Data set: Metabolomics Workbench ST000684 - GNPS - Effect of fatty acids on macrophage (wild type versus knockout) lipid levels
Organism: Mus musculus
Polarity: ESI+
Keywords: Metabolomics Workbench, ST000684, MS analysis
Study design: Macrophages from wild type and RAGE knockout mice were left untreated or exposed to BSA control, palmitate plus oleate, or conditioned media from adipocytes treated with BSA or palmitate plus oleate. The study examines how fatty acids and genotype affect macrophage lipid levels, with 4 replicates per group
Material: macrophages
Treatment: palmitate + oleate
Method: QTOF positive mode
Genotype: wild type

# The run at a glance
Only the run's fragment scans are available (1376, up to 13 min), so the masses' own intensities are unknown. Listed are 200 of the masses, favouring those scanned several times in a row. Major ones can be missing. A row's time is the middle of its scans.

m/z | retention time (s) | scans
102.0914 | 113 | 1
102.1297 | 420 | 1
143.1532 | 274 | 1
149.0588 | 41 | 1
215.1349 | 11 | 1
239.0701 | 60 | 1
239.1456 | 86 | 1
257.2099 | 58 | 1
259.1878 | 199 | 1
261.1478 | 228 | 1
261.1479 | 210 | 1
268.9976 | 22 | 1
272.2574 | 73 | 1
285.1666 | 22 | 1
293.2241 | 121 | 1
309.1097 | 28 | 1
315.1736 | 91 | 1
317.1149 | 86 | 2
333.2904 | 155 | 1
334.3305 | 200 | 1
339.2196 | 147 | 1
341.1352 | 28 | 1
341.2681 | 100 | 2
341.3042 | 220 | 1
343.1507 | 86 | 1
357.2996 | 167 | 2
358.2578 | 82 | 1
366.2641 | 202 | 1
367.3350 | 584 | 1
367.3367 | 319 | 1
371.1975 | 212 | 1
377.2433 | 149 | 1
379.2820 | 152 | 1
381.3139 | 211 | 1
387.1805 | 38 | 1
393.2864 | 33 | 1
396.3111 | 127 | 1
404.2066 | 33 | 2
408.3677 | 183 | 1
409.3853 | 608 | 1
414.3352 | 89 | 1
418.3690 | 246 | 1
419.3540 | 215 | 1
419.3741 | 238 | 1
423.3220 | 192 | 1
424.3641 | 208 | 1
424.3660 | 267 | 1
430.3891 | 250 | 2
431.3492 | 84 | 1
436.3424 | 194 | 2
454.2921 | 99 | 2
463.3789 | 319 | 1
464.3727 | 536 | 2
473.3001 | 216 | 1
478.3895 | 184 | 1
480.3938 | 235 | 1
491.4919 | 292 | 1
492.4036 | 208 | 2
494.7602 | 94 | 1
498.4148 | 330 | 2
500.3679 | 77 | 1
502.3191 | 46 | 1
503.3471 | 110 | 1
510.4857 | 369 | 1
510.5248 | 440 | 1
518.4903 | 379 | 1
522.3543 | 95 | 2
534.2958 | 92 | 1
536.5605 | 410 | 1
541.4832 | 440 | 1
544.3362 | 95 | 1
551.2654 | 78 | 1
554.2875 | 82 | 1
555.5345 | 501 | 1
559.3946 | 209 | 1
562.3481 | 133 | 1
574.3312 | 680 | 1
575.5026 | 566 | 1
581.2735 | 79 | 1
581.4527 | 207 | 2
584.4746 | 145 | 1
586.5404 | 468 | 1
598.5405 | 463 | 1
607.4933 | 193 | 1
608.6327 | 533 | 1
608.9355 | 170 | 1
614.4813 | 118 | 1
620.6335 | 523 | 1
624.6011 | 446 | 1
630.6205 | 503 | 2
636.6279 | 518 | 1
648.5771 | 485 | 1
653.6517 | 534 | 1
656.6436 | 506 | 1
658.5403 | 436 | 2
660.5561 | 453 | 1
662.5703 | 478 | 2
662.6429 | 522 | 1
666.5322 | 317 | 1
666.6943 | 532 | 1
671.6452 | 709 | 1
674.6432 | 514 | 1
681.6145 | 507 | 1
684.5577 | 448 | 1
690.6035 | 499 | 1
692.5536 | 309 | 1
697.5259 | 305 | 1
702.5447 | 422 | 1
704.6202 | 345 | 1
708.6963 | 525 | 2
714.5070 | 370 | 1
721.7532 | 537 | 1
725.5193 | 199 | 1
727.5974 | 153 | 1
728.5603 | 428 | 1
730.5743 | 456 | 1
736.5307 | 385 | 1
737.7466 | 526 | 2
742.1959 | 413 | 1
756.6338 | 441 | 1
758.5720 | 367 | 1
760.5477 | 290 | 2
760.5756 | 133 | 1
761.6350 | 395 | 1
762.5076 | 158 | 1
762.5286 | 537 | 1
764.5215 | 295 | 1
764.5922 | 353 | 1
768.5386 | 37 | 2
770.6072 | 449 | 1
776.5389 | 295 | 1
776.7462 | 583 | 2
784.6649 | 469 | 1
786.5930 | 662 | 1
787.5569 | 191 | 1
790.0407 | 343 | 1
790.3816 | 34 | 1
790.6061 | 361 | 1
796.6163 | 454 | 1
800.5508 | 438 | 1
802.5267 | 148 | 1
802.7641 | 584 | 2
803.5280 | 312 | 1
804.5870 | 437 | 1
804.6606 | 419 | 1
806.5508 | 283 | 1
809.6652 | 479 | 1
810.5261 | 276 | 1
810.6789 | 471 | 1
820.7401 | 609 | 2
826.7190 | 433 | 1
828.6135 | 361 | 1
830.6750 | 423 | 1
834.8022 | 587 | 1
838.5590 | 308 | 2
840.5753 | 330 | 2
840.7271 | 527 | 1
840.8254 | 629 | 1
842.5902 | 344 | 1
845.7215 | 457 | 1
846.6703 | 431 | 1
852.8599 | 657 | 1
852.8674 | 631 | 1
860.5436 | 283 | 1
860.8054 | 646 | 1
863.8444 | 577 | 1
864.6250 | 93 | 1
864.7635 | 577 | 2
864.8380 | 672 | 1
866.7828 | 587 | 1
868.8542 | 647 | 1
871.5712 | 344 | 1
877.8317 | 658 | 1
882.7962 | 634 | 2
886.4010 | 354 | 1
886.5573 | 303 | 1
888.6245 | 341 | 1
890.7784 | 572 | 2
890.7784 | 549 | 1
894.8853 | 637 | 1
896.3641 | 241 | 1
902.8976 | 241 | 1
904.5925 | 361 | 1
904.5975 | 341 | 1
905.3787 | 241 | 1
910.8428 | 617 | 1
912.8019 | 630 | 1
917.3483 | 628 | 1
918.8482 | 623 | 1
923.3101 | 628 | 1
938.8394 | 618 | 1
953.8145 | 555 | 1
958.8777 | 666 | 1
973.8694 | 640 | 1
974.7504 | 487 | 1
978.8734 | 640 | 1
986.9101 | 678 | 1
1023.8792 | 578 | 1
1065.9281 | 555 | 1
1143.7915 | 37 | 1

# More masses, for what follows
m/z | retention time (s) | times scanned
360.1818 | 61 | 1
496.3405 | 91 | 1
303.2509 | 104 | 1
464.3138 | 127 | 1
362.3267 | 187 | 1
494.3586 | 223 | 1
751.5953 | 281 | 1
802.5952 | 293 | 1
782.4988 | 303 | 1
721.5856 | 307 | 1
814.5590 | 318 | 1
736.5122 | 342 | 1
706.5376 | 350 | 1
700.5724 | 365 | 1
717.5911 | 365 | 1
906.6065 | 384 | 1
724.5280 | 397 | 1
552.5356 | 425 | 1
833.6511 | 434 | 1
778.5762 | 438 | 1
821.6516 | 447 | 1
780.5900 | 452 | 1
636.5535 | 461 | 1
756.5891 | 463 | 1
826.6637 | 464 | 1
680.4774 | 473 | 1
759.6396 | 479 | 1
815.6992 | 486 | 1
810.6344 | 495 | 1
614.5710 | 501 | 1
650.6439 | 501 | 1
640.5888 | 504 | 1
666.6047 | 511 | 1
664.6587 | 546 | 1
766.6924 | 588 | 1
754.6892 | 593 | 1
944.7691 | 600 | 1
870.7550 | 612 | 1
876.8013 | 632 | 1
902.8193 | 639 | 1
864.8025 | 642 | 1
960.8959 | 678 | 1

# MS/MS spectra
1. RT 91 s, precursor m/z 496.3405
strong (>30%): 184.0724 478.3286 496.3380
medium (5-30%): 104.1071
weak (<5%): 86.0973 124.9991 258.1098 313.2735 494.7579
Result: Fragments are those of a lysophosphatidylcholine. Mass fits LPC 16:0, C24H50NO7P, as [M+H]+.

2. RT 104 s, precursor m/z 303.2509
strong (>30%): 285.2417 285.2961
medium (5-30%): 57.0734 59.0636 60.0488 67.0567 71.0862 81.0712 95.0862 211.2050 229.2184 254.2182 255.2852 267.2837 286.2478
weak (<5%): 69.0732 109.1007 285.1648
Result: Assigned product ions: 285.2417 C17H33O3+, 211.2050 C14H27O+, 71.0862 C5H11+. A weak lead: MG 14:0, C17H34O4, [M+H]+.

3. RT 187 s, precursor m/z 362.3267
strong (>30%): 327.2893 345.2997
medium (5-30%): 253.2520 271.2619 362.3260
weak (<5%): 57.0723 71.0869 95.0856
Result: Losses from the precursor: NH3 to 345.2997, H2O + NH3 to 327.2893. Probably MG 17:0, C20H40O4, as [M+NH4]+.

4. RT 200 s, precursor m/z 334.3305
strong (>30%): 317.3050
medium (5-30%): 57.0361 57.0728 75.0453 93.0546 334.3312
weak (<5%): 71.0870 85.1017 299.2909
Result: A weak lead: MG O-16:0, C19H40O3, [M+NH4]+.

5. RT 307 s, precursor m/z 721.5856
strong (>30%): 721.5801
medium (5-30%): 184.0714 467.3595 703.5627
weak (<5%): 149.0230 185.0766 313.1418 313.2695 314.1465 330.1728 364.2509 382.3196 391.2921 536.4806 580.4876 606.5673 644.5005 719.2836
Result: A weak lead: PC O-31:1, C39H78NO7P, [M+NH4]+.

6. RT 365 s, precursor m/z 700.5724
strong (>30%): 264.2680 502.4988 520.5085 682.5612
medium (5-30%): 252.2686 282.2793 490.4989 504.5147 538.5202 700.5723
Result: hexosylceramide; HexCer 18:1;O2/16:0; C40H77NO8; [M+H]+.

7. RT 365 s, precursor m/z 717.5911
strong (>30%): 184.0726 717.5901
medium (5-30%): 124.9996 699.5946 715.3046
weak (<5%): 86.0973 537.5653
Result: Assigned ions: 184.0726 C5H15NO4P+, 124.9996 C2H6O4P+. SM 35:1;O2, C40H81N2O6P, [M+H]+; sphingomyelin by its class-specific fragments.

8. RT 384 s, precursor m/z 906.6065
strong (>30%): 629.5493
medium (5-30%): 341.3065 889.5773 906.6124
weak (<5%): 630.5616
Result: Fragments are those of a phosphatidylinositol. Mass fits PI 38:3, C47H85O13P, as [M+NH4]+.

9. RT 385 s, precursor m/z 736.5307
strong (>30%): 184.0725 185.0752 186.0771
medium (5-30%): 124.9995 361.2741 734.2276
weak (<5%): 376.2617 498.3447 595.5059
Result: ether phosphatidylcholine; PC O-34:6; C42H74NO7P; [M+H]+.

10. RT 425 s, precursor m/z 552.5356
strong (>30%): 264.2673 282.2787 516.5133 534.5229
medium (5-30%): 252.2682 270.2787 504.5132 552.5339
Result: Peaks explained: 534.5229 C35H68NO2+, 516.5133 C35H66NO+, 504.5132 C34H66NO+, 282.2787 C18H36NO+, 264.2673 C18H34N+, 252.2682 C17H34N+. ceramide; Cer 18:1;O2/17:0; C35H69NO3; [M+H]+. Double-bond positions are not determined.

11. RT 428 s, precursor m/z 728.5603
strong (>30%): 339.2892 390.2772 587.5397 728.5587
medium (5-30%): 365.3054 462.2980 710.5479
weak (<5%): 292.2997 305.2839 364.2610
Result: Losses from the precursor: C2H8NO4P to 587.5397. Fragment formulas: 587.5397 C39H71O3+, 462.2980 C23H45NO6P+, 339.2892 C21H39O3+. A weak lead: PE O-36:3, C41H78NO7P, [M+H]+.

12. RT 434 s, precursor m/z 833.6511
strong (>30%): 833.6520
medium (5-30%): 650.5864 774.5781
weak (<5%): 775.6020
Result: [M+Na]+ of SM 42:3;O2, C47H91N2O6P.

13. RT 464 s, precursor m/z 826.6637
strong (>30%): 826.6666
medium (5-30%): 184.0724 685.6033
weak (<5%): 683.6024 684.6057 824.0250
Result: Assigned ions: 684.6057 C41H83NO4P+, 184.0724 C5H15NO4P+. Level 3: PC O-40:3 | C48H92NO7P | [M+H]+.

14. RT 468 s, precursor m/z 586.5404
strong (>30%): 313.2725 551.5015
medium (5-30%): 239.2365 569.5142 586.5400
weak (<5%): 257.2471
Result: Fragments: 569.5142 C35H69O5+, 551.5015 C35H67O4+, 313.2725 C19H37O3+, 239.2365 C16H31O+. Fragments are those of a diacylglycerol. Mass fits DG 16:0_16:0, C35H68O5, as [M+NH4]+.

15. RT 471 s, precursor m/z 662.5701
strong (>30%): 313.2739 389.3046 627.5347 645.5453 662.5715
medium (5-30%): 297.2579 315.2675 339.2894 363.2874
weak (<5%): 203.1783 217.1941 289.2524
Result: Peaks explained: 645.5453 C41H73O5+, 627.5347 C41H71O4+, 389.3046 C25H41O3+, 339.2894 C21H39O3+, 315.2675 C22H35O+, 313.2739 C19H37O3+. Lipid: DG 38:4 (C41H72O5, [M+NH4]+).

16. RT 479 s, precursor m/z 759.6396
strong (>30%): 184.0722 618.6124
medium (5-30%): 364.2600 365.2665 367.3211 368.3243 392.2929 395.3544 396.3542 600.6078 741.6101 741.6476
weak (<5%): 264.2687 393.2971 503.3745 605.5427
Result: Fragments: 600.6078 C41H78NO+, 364.2600 C18H39NO4P+, 264.2687 C18H34N+, 184.0722 C5H15NO4P+. Probably PE-Cer 41:1;O2, C43H87N2O6P, as [M+H]+.

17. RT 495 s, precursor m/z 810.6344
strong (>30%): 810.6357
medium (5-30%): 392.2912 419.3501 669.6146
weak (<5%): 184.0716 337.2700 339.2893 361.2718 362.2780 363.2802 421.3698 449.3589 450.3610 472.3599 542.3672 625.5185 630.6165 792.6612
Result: Losses from the precursor: C2H8NO4P to 669.6146. A weak lead: PE O-42:4, C47H88NO7P, [M+H]+.

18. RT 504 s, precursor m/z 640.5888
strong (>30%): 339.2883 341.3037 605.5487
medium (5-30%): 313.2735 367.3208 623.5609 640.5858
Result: Fragments: 623.5609 C39H75O5+, 605.5487 C39H73O4+, 341.3037 C21H41O3+, 339.2883 C21H39O3+. diacylglycerol; DG 18:0_18:1; C39H74O5; [M+NH4]+.

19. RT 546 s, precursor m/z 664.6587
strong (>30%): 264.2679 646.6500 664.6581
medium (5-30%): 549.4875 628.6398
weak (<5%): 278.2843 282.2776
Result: Fragments: 646.6500 C43H84NO2+, 628.6398 C43H82NO+, 278.2843 C19H36N+, 264.2679 C18H34N+. [M+H]+ of Cer 18:1;O2/25:0, C43H85NO3 (rule-based lipid annotation).

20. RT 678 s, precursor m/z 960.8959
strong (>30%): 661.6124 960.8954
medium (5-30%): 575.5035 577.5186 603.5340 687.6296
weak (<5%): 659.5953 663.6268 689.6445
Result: Assigned ions: 661.6124 C43H81O4+, 603.5340 C39H71O4+. [M+NH4]+ of TG 58:2, C61H114O6 (rule-based lipid annotation). Only the total of carbons and double bonds is known.

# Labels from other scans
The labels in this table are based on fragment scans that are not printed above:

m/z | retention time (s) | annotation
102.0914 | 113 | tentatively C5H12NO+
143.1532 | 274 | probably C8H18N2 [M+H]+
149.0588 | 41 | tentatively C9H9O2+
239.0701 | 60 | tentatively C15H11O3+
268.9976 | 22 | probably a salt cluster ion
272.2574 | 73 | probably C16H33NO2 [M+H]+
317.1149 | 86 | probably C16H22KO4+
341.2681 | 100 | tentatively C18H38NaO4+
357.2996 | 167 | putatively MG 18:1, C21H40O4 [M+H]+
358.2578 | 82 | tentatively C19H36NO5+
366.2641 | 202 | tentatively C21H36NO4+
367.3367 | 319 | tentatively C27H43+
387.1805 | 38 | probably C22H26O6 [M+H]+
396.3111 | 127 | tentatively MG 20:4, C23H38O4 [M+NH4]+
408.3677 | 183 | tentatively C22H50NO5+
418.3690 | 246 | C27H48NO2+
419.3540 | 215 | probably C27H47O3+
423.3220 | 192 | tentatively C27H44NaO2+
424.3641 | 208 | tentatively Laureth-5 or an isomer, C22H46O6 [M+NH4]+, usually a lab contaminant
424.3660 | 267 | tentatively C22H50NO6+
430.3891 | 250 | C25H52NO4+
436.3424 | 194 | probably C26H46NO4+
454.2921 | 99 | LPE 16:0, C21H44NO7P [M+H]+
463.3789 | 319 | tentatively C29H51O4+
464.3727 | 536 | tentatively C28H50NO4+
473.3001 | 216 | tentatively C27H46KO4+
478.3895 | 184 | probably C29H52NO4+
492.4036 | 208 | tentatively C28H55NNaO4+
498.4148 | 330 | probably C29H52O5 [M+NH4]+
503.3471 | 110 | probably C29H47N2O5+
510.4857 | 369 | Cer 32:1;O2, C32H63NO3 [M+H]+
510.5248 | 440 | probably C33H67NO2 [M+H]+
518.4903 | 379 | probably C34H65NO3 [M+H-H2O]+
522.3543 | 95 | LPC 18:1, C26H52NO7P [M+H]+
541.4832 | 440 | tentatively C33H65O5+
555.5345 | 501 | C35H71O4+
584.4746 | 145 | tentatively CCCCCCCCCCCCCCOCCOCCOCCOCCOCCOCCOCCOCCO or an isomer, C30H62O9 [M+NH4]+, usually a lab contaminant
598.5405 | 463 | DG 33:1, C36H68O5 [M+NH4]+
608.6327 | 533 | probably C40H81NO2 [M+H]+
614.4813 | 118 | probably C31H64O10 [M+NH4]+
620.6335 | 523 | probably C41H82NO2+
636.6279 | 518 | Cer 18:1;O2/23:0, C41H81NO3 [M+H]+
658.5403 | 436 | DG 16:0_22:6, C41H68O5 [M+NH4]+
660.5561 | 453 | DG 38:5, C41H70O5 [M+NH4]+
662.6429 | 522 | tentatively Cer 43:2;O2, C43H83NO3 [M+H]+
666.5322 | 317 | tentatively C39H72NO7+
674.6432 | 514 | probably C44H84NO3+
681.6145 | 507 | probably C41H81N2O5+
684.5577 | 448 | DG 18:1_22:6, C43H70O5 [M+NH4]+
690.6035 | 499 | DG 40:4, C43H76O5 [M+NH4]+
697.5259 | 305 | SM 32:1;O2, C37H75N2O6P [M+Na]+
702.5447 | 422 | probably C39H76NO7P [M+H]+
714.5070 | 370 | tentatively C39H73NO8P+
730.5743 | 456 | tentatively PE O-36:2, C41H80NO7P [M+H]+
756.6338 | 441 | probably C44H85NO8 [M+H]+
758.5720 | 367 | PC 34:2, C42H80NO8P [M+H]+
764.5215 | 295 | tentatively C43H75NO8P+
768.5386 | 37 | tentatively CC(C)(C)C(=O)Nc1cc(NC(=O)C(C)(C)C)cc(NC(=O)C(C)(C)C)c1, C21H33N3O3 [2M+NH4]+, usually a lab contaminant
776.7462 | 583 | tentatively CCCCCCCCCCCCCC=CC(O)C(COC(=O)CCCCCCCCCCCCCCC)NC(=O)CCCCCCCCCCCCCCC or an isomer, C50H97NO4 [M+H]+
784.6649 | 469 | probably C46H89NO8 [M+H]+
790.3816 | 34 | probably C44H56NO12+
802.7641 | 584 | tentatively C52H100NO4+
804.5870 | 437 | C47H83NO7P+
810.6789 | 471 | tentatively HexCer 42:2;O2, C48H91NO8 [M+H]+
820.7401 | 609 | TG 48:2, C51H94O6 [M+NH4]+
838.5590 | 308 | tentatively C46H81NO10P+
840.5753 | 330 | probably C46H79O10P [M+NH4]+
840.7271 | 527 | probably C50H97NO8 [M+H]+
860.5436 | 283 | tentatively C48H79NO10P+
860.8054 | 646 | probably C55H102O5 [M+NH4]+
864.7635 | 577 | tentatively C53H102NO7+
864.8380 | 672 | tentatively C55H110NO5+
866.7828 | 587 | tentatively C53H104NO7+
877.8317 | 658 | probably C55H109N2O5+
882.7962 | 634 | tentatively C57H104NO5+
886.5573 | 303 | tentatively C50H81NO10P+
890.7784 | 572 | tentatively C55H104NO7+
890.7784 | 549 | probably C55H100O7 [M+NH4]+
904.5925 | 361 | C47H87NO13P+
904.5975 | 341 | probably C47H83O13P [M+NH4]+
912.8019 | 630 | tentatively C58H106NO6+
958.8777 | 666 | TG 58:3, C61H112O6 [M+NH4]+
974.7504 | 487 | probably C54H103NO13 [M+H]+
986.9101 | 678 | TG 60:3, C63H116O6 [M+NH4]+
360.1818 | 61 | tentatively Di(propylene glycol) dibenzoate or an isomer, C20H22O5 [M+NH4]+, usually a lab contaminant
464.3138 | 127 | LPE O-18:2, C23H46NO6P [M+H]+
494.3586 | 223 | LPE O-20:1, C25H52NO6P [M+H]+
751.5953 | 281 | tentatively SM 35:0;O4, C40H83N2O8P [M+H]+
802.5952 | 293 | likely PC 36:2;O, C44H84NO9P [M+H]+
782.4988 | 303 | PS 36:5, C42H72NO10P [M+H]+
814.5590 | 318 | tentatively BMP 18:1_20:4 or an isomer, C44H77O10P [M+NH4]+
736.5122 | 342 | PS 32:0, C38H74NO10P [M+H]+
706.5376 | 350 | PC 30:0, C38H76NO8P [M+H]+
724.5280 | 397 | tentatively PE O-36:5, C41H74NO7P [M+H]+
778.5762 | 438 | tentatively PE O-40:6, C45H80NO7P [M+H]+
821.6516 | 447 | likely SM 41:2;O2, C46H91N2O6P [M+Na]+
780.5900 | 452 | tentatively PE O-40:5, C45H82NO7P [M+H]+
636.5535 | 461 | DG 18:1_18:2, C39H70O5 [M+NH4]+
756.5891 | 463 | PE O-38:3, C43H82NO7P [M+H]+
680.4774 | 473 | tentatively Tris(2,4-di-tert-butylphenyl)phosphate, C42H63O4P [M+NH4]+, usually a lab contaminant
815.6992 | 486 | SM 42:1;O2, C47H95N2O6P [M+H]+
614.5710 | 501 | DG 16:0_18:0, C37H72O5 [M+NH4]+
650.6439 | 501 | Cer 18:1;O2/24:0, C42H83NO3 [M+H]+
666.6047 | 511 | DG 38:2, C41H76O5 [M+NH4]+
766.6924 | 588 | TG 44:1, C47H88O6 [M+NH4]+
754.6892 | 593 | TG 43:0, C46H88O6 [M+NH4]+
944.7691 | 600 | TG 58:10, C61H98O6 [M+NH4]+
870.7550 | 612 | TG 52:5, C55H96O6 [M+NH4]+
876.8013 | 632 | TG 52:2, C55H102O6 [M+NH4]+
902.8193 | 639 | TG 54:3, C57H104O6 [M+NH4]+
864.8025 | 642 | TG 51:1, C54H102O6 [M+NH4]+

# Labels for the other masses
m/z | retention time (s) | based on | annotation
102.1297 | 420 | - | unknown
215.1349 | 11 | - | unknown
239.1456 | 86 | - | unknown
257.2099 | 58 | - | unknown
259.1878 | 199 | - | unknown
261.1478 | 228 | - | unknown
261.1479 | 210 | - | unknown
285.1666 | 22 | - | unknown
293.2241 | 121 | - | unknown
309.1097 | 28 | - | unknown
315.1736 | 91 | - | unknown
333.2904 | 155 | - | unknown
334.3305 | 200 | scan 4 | tentatively MG O-16:0, C19H40O3 [M+NH4]+
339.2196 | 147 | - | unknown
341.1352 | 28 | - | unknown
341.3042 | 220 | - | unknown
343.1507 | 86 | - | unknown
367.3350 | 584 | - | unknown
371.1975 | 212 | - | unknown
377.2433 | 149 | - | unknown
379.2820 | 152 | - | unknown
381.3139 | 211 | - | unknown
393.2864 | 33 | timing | probably [M+NH4]+ of the molecule that gives 768.5386 (C21H33N3O3), usually a lab contaminant
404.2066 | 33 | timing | probably [M+NH4]+ of the molecule that gives 387.1805 (C22H26O6)
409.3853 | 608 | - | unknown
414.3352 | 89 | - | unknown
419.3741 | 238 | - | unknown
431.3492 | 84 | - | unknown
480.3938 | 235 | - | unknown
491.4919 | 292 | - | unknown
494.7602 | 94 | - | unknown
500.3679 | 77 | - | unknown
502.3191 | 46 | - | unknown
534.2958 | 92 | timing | probably [M+K]+ of the molecule that gives 496.3405 (LPC 16:0)
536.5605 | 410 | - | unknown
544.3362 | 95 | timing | probably [M+Na]+ of the molecule that gives 522.3543 (LPC 18:1)
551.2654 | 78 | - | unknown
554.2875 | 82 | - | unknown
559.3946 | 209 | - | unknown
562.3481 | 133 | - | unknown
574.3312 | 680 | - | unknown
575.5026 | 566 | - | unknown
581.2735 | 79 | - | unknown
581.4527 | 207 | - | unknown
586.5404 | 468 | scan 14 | DG 16:0_16:0, C35H68O5 [M+NH4]+
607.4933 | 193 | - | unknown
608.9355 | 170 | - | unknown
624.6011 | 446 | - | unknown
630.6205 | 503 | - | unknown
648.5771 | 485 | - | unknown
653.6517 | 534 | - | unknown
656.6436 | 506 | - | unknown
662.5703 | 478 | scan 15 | DG 38:4, C41H72O5 [M+NH4]+
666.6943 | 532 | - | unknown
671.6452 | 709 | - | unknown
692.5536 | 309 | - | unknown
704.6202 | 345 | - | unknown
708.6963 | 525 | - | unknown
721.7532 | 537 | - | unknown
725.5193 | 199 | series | likely an ethoxylated polymer, in a series with steps of C2H4O
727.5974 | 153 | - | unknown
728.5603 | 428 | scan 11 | tentatively PE O-36:3, C41H78NO7P [M+H]+
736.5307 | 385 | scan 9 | PC O-34:6, C42H74NO7P [M+H]+
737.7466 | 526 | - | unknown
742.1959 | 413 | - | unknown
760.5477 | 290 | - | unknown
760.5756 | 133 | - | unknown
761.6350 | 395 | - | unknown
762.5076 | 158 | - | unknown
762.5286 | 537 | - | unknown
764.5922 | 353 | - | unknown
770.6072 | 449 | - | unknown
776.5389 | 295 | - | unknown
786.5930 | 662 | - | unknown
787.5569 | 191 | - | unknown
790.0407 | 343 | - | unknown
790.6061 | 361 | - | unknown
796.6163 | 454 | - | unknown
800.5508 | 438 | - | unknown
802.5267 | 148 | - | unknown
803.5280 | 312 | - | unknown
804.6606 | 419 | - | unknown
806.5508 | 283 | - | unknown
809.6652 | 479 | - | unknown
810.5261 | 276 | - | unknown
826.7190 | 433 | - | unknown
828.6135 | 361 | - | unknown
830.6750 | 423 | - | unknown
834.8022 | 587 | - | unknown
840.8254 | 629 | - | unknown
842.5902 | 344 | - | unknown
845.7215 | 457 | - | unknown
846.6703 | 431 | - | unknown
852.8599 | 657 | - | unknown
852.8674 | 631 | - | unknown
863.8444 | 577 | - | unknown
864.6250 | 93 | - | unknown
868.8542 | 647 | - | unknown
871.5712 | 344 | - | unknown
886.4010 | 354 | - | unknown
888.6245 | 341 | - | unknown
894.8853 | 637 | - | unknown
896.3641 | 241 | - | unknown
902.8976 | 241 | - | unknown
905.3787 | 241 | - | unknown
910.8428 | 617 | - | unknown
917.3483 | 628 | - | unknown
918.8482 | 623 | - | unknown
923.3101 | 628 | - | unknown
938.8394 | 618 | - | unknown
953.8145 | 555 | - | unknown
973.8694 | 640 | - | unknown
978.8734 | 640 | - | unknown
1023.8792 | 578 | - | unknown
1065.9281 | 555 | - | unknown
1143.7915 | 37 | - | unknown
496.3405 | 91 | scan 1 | LPC 16:0, C24H50NO7P [M+H]+
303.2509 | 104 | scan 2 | tentatively MG 14:0, C17H34O4 [M+H]+
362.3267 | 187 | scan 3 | likely MG 17:0, C20H40O4 [M+NH4]+
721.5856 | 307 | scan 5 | tentatively PC O-31:1, C39H78NO7P [M+NH4]+
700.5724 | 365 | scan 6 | HexCer 18:1;O2/16:0, C40H77NO8 [M+H]+
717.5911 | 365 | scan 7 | SM 35:1;O2, C40H81N2O6P [M+H]+
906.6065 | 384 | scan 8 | PI 38:3, C47H85O13P [M+NH4]+
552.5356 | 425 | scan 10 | Cer 18:1;O2/17:0, C35H69NO3 [M+H]+
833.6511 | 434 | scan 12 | SM 42:3;O2, C47H91N2O6P [M+Na]+
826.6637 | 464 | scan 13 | PC O-40:3, C48H92NO7P [M+H]+
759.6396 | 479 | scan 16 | likely PE-Cer 41:1;O2, C43H87N2O6P [M+H]+
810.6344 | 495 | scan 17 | tentatively PE O-42:4, C47H88NO7P [M+H]+
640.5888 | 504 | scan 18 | DG 18:0_18:1, C39H74O5 [M+NH4]+
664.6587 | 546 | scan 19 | Cer 18:1;O2/25:0, C43H85NO3 [M+H]+
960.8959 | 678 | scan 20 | TG 58:2, C61H114O6 [M+NH4]+

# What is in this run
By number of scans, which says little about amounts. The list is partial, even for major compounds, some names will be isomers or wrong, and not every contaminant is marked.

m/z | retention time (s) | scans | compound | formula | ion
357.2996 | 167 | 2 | putatively MG 18:1 | C21H40O4 | [M+H]+
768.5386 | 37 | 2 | tentatively CC(C)(C)C(=O)Nc1cc(NC(=O)C(C)(C)C)cc(NC(=O)C(C)(C)C)c1, usually a lab contaminant | C21H33N3O3 | [2M+NH4]+
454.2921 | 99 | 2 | LPE 16:0 | C21H44NO7P | [M+H]+
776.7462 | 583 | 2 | tentatively CCCCCCCCCCCCCC=CC(O)C(COC(=O)CCCCCCCCCCCCCCC)NC(=O)CCCCCCCCCCCCCCC or an isomer | C50H97NO4 | [M+H]+
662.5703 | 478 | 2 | DG 38:4 | C41H72O5 | [M+NH4]+
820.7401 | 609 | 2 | TG 48:2 | C51H94O6 | [M+NH4]+
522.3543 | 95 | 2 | LPC 18:1 | C26H52NO7P | [M+H]+
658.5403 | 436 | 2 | DG 16:0_22:6 | C41H68O5 | [M+NH4]+
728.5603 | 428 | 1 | tentatively PE O-36:3 | C41H78NO7P | [M+H]+
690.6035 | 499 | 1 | DG 40:4 | C43H76O5 | [M+NH4]+
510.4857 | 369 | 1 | Cer 32:1;O2 | C32H63NO3 | [M+H]+
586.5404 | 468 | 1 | DG 16:0_16:0 | C35H68O5 | [M+NH4]+
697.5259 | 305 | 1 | SM 32:1;O2 | C37H75N2O6P | [M+Na]+
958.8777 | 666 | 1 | TG 58:3 | C61H112O6 | [M+NH4]+
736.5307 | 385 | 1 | PC O-34:6 | C42H74NO7P | [M+H]+
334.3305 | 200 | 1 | tentatively MG O-16:0 | C19H40O3 | [M+NH4]+
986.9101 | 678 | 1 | TG 60:3 | C63H116O6 | [M+NH4]+
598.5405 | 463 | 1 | DG 33:1 | C36H68O5 | [M+NH4]+
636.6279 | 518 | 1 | Cer 18:1;O2/23:0 | C41H81NO3 | [M+H]+
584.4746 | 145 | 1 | tentatively CCCCCCCCCCCCCCOCCOCCOCCOCCOCCOCCOCCOCCO or an isomer, usually a lab contaminant | C30H62O9 | [M+NH4]+
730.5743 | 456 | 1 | tentatively PE O-36:2 | C41H80NO7P | [M+H]+
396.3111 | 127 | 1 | tentatively MG 20:4 | C23H38O4 | [M+NH4]+
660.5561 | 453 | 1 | DG 38:5 | C41H70O5 | [M+NH4]+
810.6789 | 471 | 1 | tentatively HexCer 42:2;O2 | C48H91NO8 | [M+H]+
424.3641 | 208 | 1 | tentatively Laureth-5 or an isomer, usually a lab contaminant | C22H46O6 | [M+NH4]+
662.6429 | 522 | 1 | tentatively Cer 43:2;O2 | C43H83NO3 | [M+H]+
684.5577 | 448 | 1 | DG 18:1_22:6 | C43H70O5 | [M+NH4]+
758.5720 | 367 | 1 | PC 34:2 | C42H80NO8P | [M+H]+
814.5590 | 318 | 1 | tentatively BMP 18:1_20:4 or an isomer | C44H77O10P | [M+NH4]+
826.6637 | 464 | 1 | PC O-40:3 | C48H92NO7P | [M+H]+
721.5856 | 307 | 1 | tentatively PC O-31:1 | C39H78NO7P | [M+NH4]+
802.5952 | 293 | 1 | likely PC 36:2;O | C44H84NO9P | [M+H]+
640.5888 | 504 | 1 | DG 18:0_18:1 | C39H74O5 | [M+NH4]+
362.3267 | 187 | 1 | likely MG 17:0 | C20H40O4 | [M+NH4]+
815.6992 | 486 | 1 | SM 42:1;O2 | C47H95N2O6P | [M+H]+
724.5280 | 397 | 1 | tentatively PE O-36:5 | C41H74NO7P | [M+H]+
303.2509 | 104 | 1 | tentatively MG 14:0 | C17H34O4 | [M+H]+
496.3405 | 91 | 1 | LPC 16:0 | C24H50NO7P | [M+H]+
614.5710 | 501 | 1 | DG 16:0_18:0 | C37H72O5 | [M+NH4]+
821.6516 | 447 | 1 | likely SM 41:2;O2 | C46H91N2O6P | [M+Na]+
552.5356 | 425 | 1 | Cer 18:1;O2/17:0 | C35H69NO3 | [M+H]+
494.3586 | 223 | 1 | LPE O-20:1 | C25H52NO6P | [M+H]+
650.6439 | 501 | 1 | Cer 18:1;O2/24:0 | C42H83NO3 | [M+H]+
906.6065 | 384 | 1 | PI 38:3 | C47H85O13P | [M+NH4]+
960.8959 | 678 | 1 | TG 58:2 | C61H114O6 | [M+NH4]+
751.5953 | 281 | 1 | tentatively SM 35:0;O4 | C40H83N2O8P | [M+H]+
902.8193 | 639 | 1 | TG 54:3 | C57H104O6 | [M+NH4]+
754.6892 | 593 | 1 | TG 43:0 | C46H88O6 | [M+NH4]+
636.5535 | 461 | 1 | DG 18:1_18:2 | C39H70O5 | [M+NH4]+
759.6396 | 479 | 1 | likely PE-Cer 41:1;O2 | C43H87N2O6P | [M+H]+
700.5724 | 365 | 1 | HexCer 18:1;O2/16:0 | C40H77NO8 | [M+H]+
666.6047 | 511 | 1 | DG 38:2 | C41H76O5 | [M+NH4]+
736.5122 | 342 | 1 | PS 32:0 | C38H74NO10P | [M+H]+
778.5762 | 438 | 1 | tentatively PE O-40:6 | C45H80NO7P | [M+H]+
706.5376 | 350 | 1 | PC 30:0 | C38H76NO8P | [M+H]+
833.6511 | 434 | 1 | SM 42:3;O2 | C47H91N2O6P | [M+Na]+
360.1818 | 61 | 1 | tentatively Di(propylene glycol) dibenzoate or an isomer, usually a lab contaminant | C20H22O5 | [M+NH4]+
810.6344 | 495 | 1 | tentatively PE O-42:4 | C47H88NO7P | [M+H]+
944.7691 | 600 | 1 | TG 58:10 | C61H98O6 | [M+NH4]+
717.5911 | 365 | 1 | SM 35:1;O2 | C40H81N2O6P | [M+H]+
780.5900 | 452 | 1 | tentatively PE O-40:5 | C45H82NO7P | [M+H]+
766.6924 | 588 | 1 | TG 44:1 | C47H88O6 | [M+NH4]+
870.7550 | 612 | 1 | TG 52:5 | C55H96O6 | [M+NH4]+
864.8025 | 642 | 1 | TG 51:1 | C54H102O6 | [M+NH4]+
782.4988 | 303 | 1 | PS 36:5 | C42H72NO10P | [M+H]+
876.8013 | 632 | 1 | TG 52:2 | C55H102O6 | [M+NH4]+
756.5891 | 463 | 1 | PE O-38:3 | C43H82NO7P | [M+H]+
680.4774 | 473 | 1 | tentatively Tris(2,4-di-tert-butylphenyl)phosphate, usually a lab contaminant | C42H63O4P | [M+NH4]+
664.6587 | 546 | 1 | Cer 18:1;O2/25:0 | C43H85NO3 | [M+H]+
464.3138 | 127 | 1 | LPE O-18:2 | C23H46NO6P | [M+H]+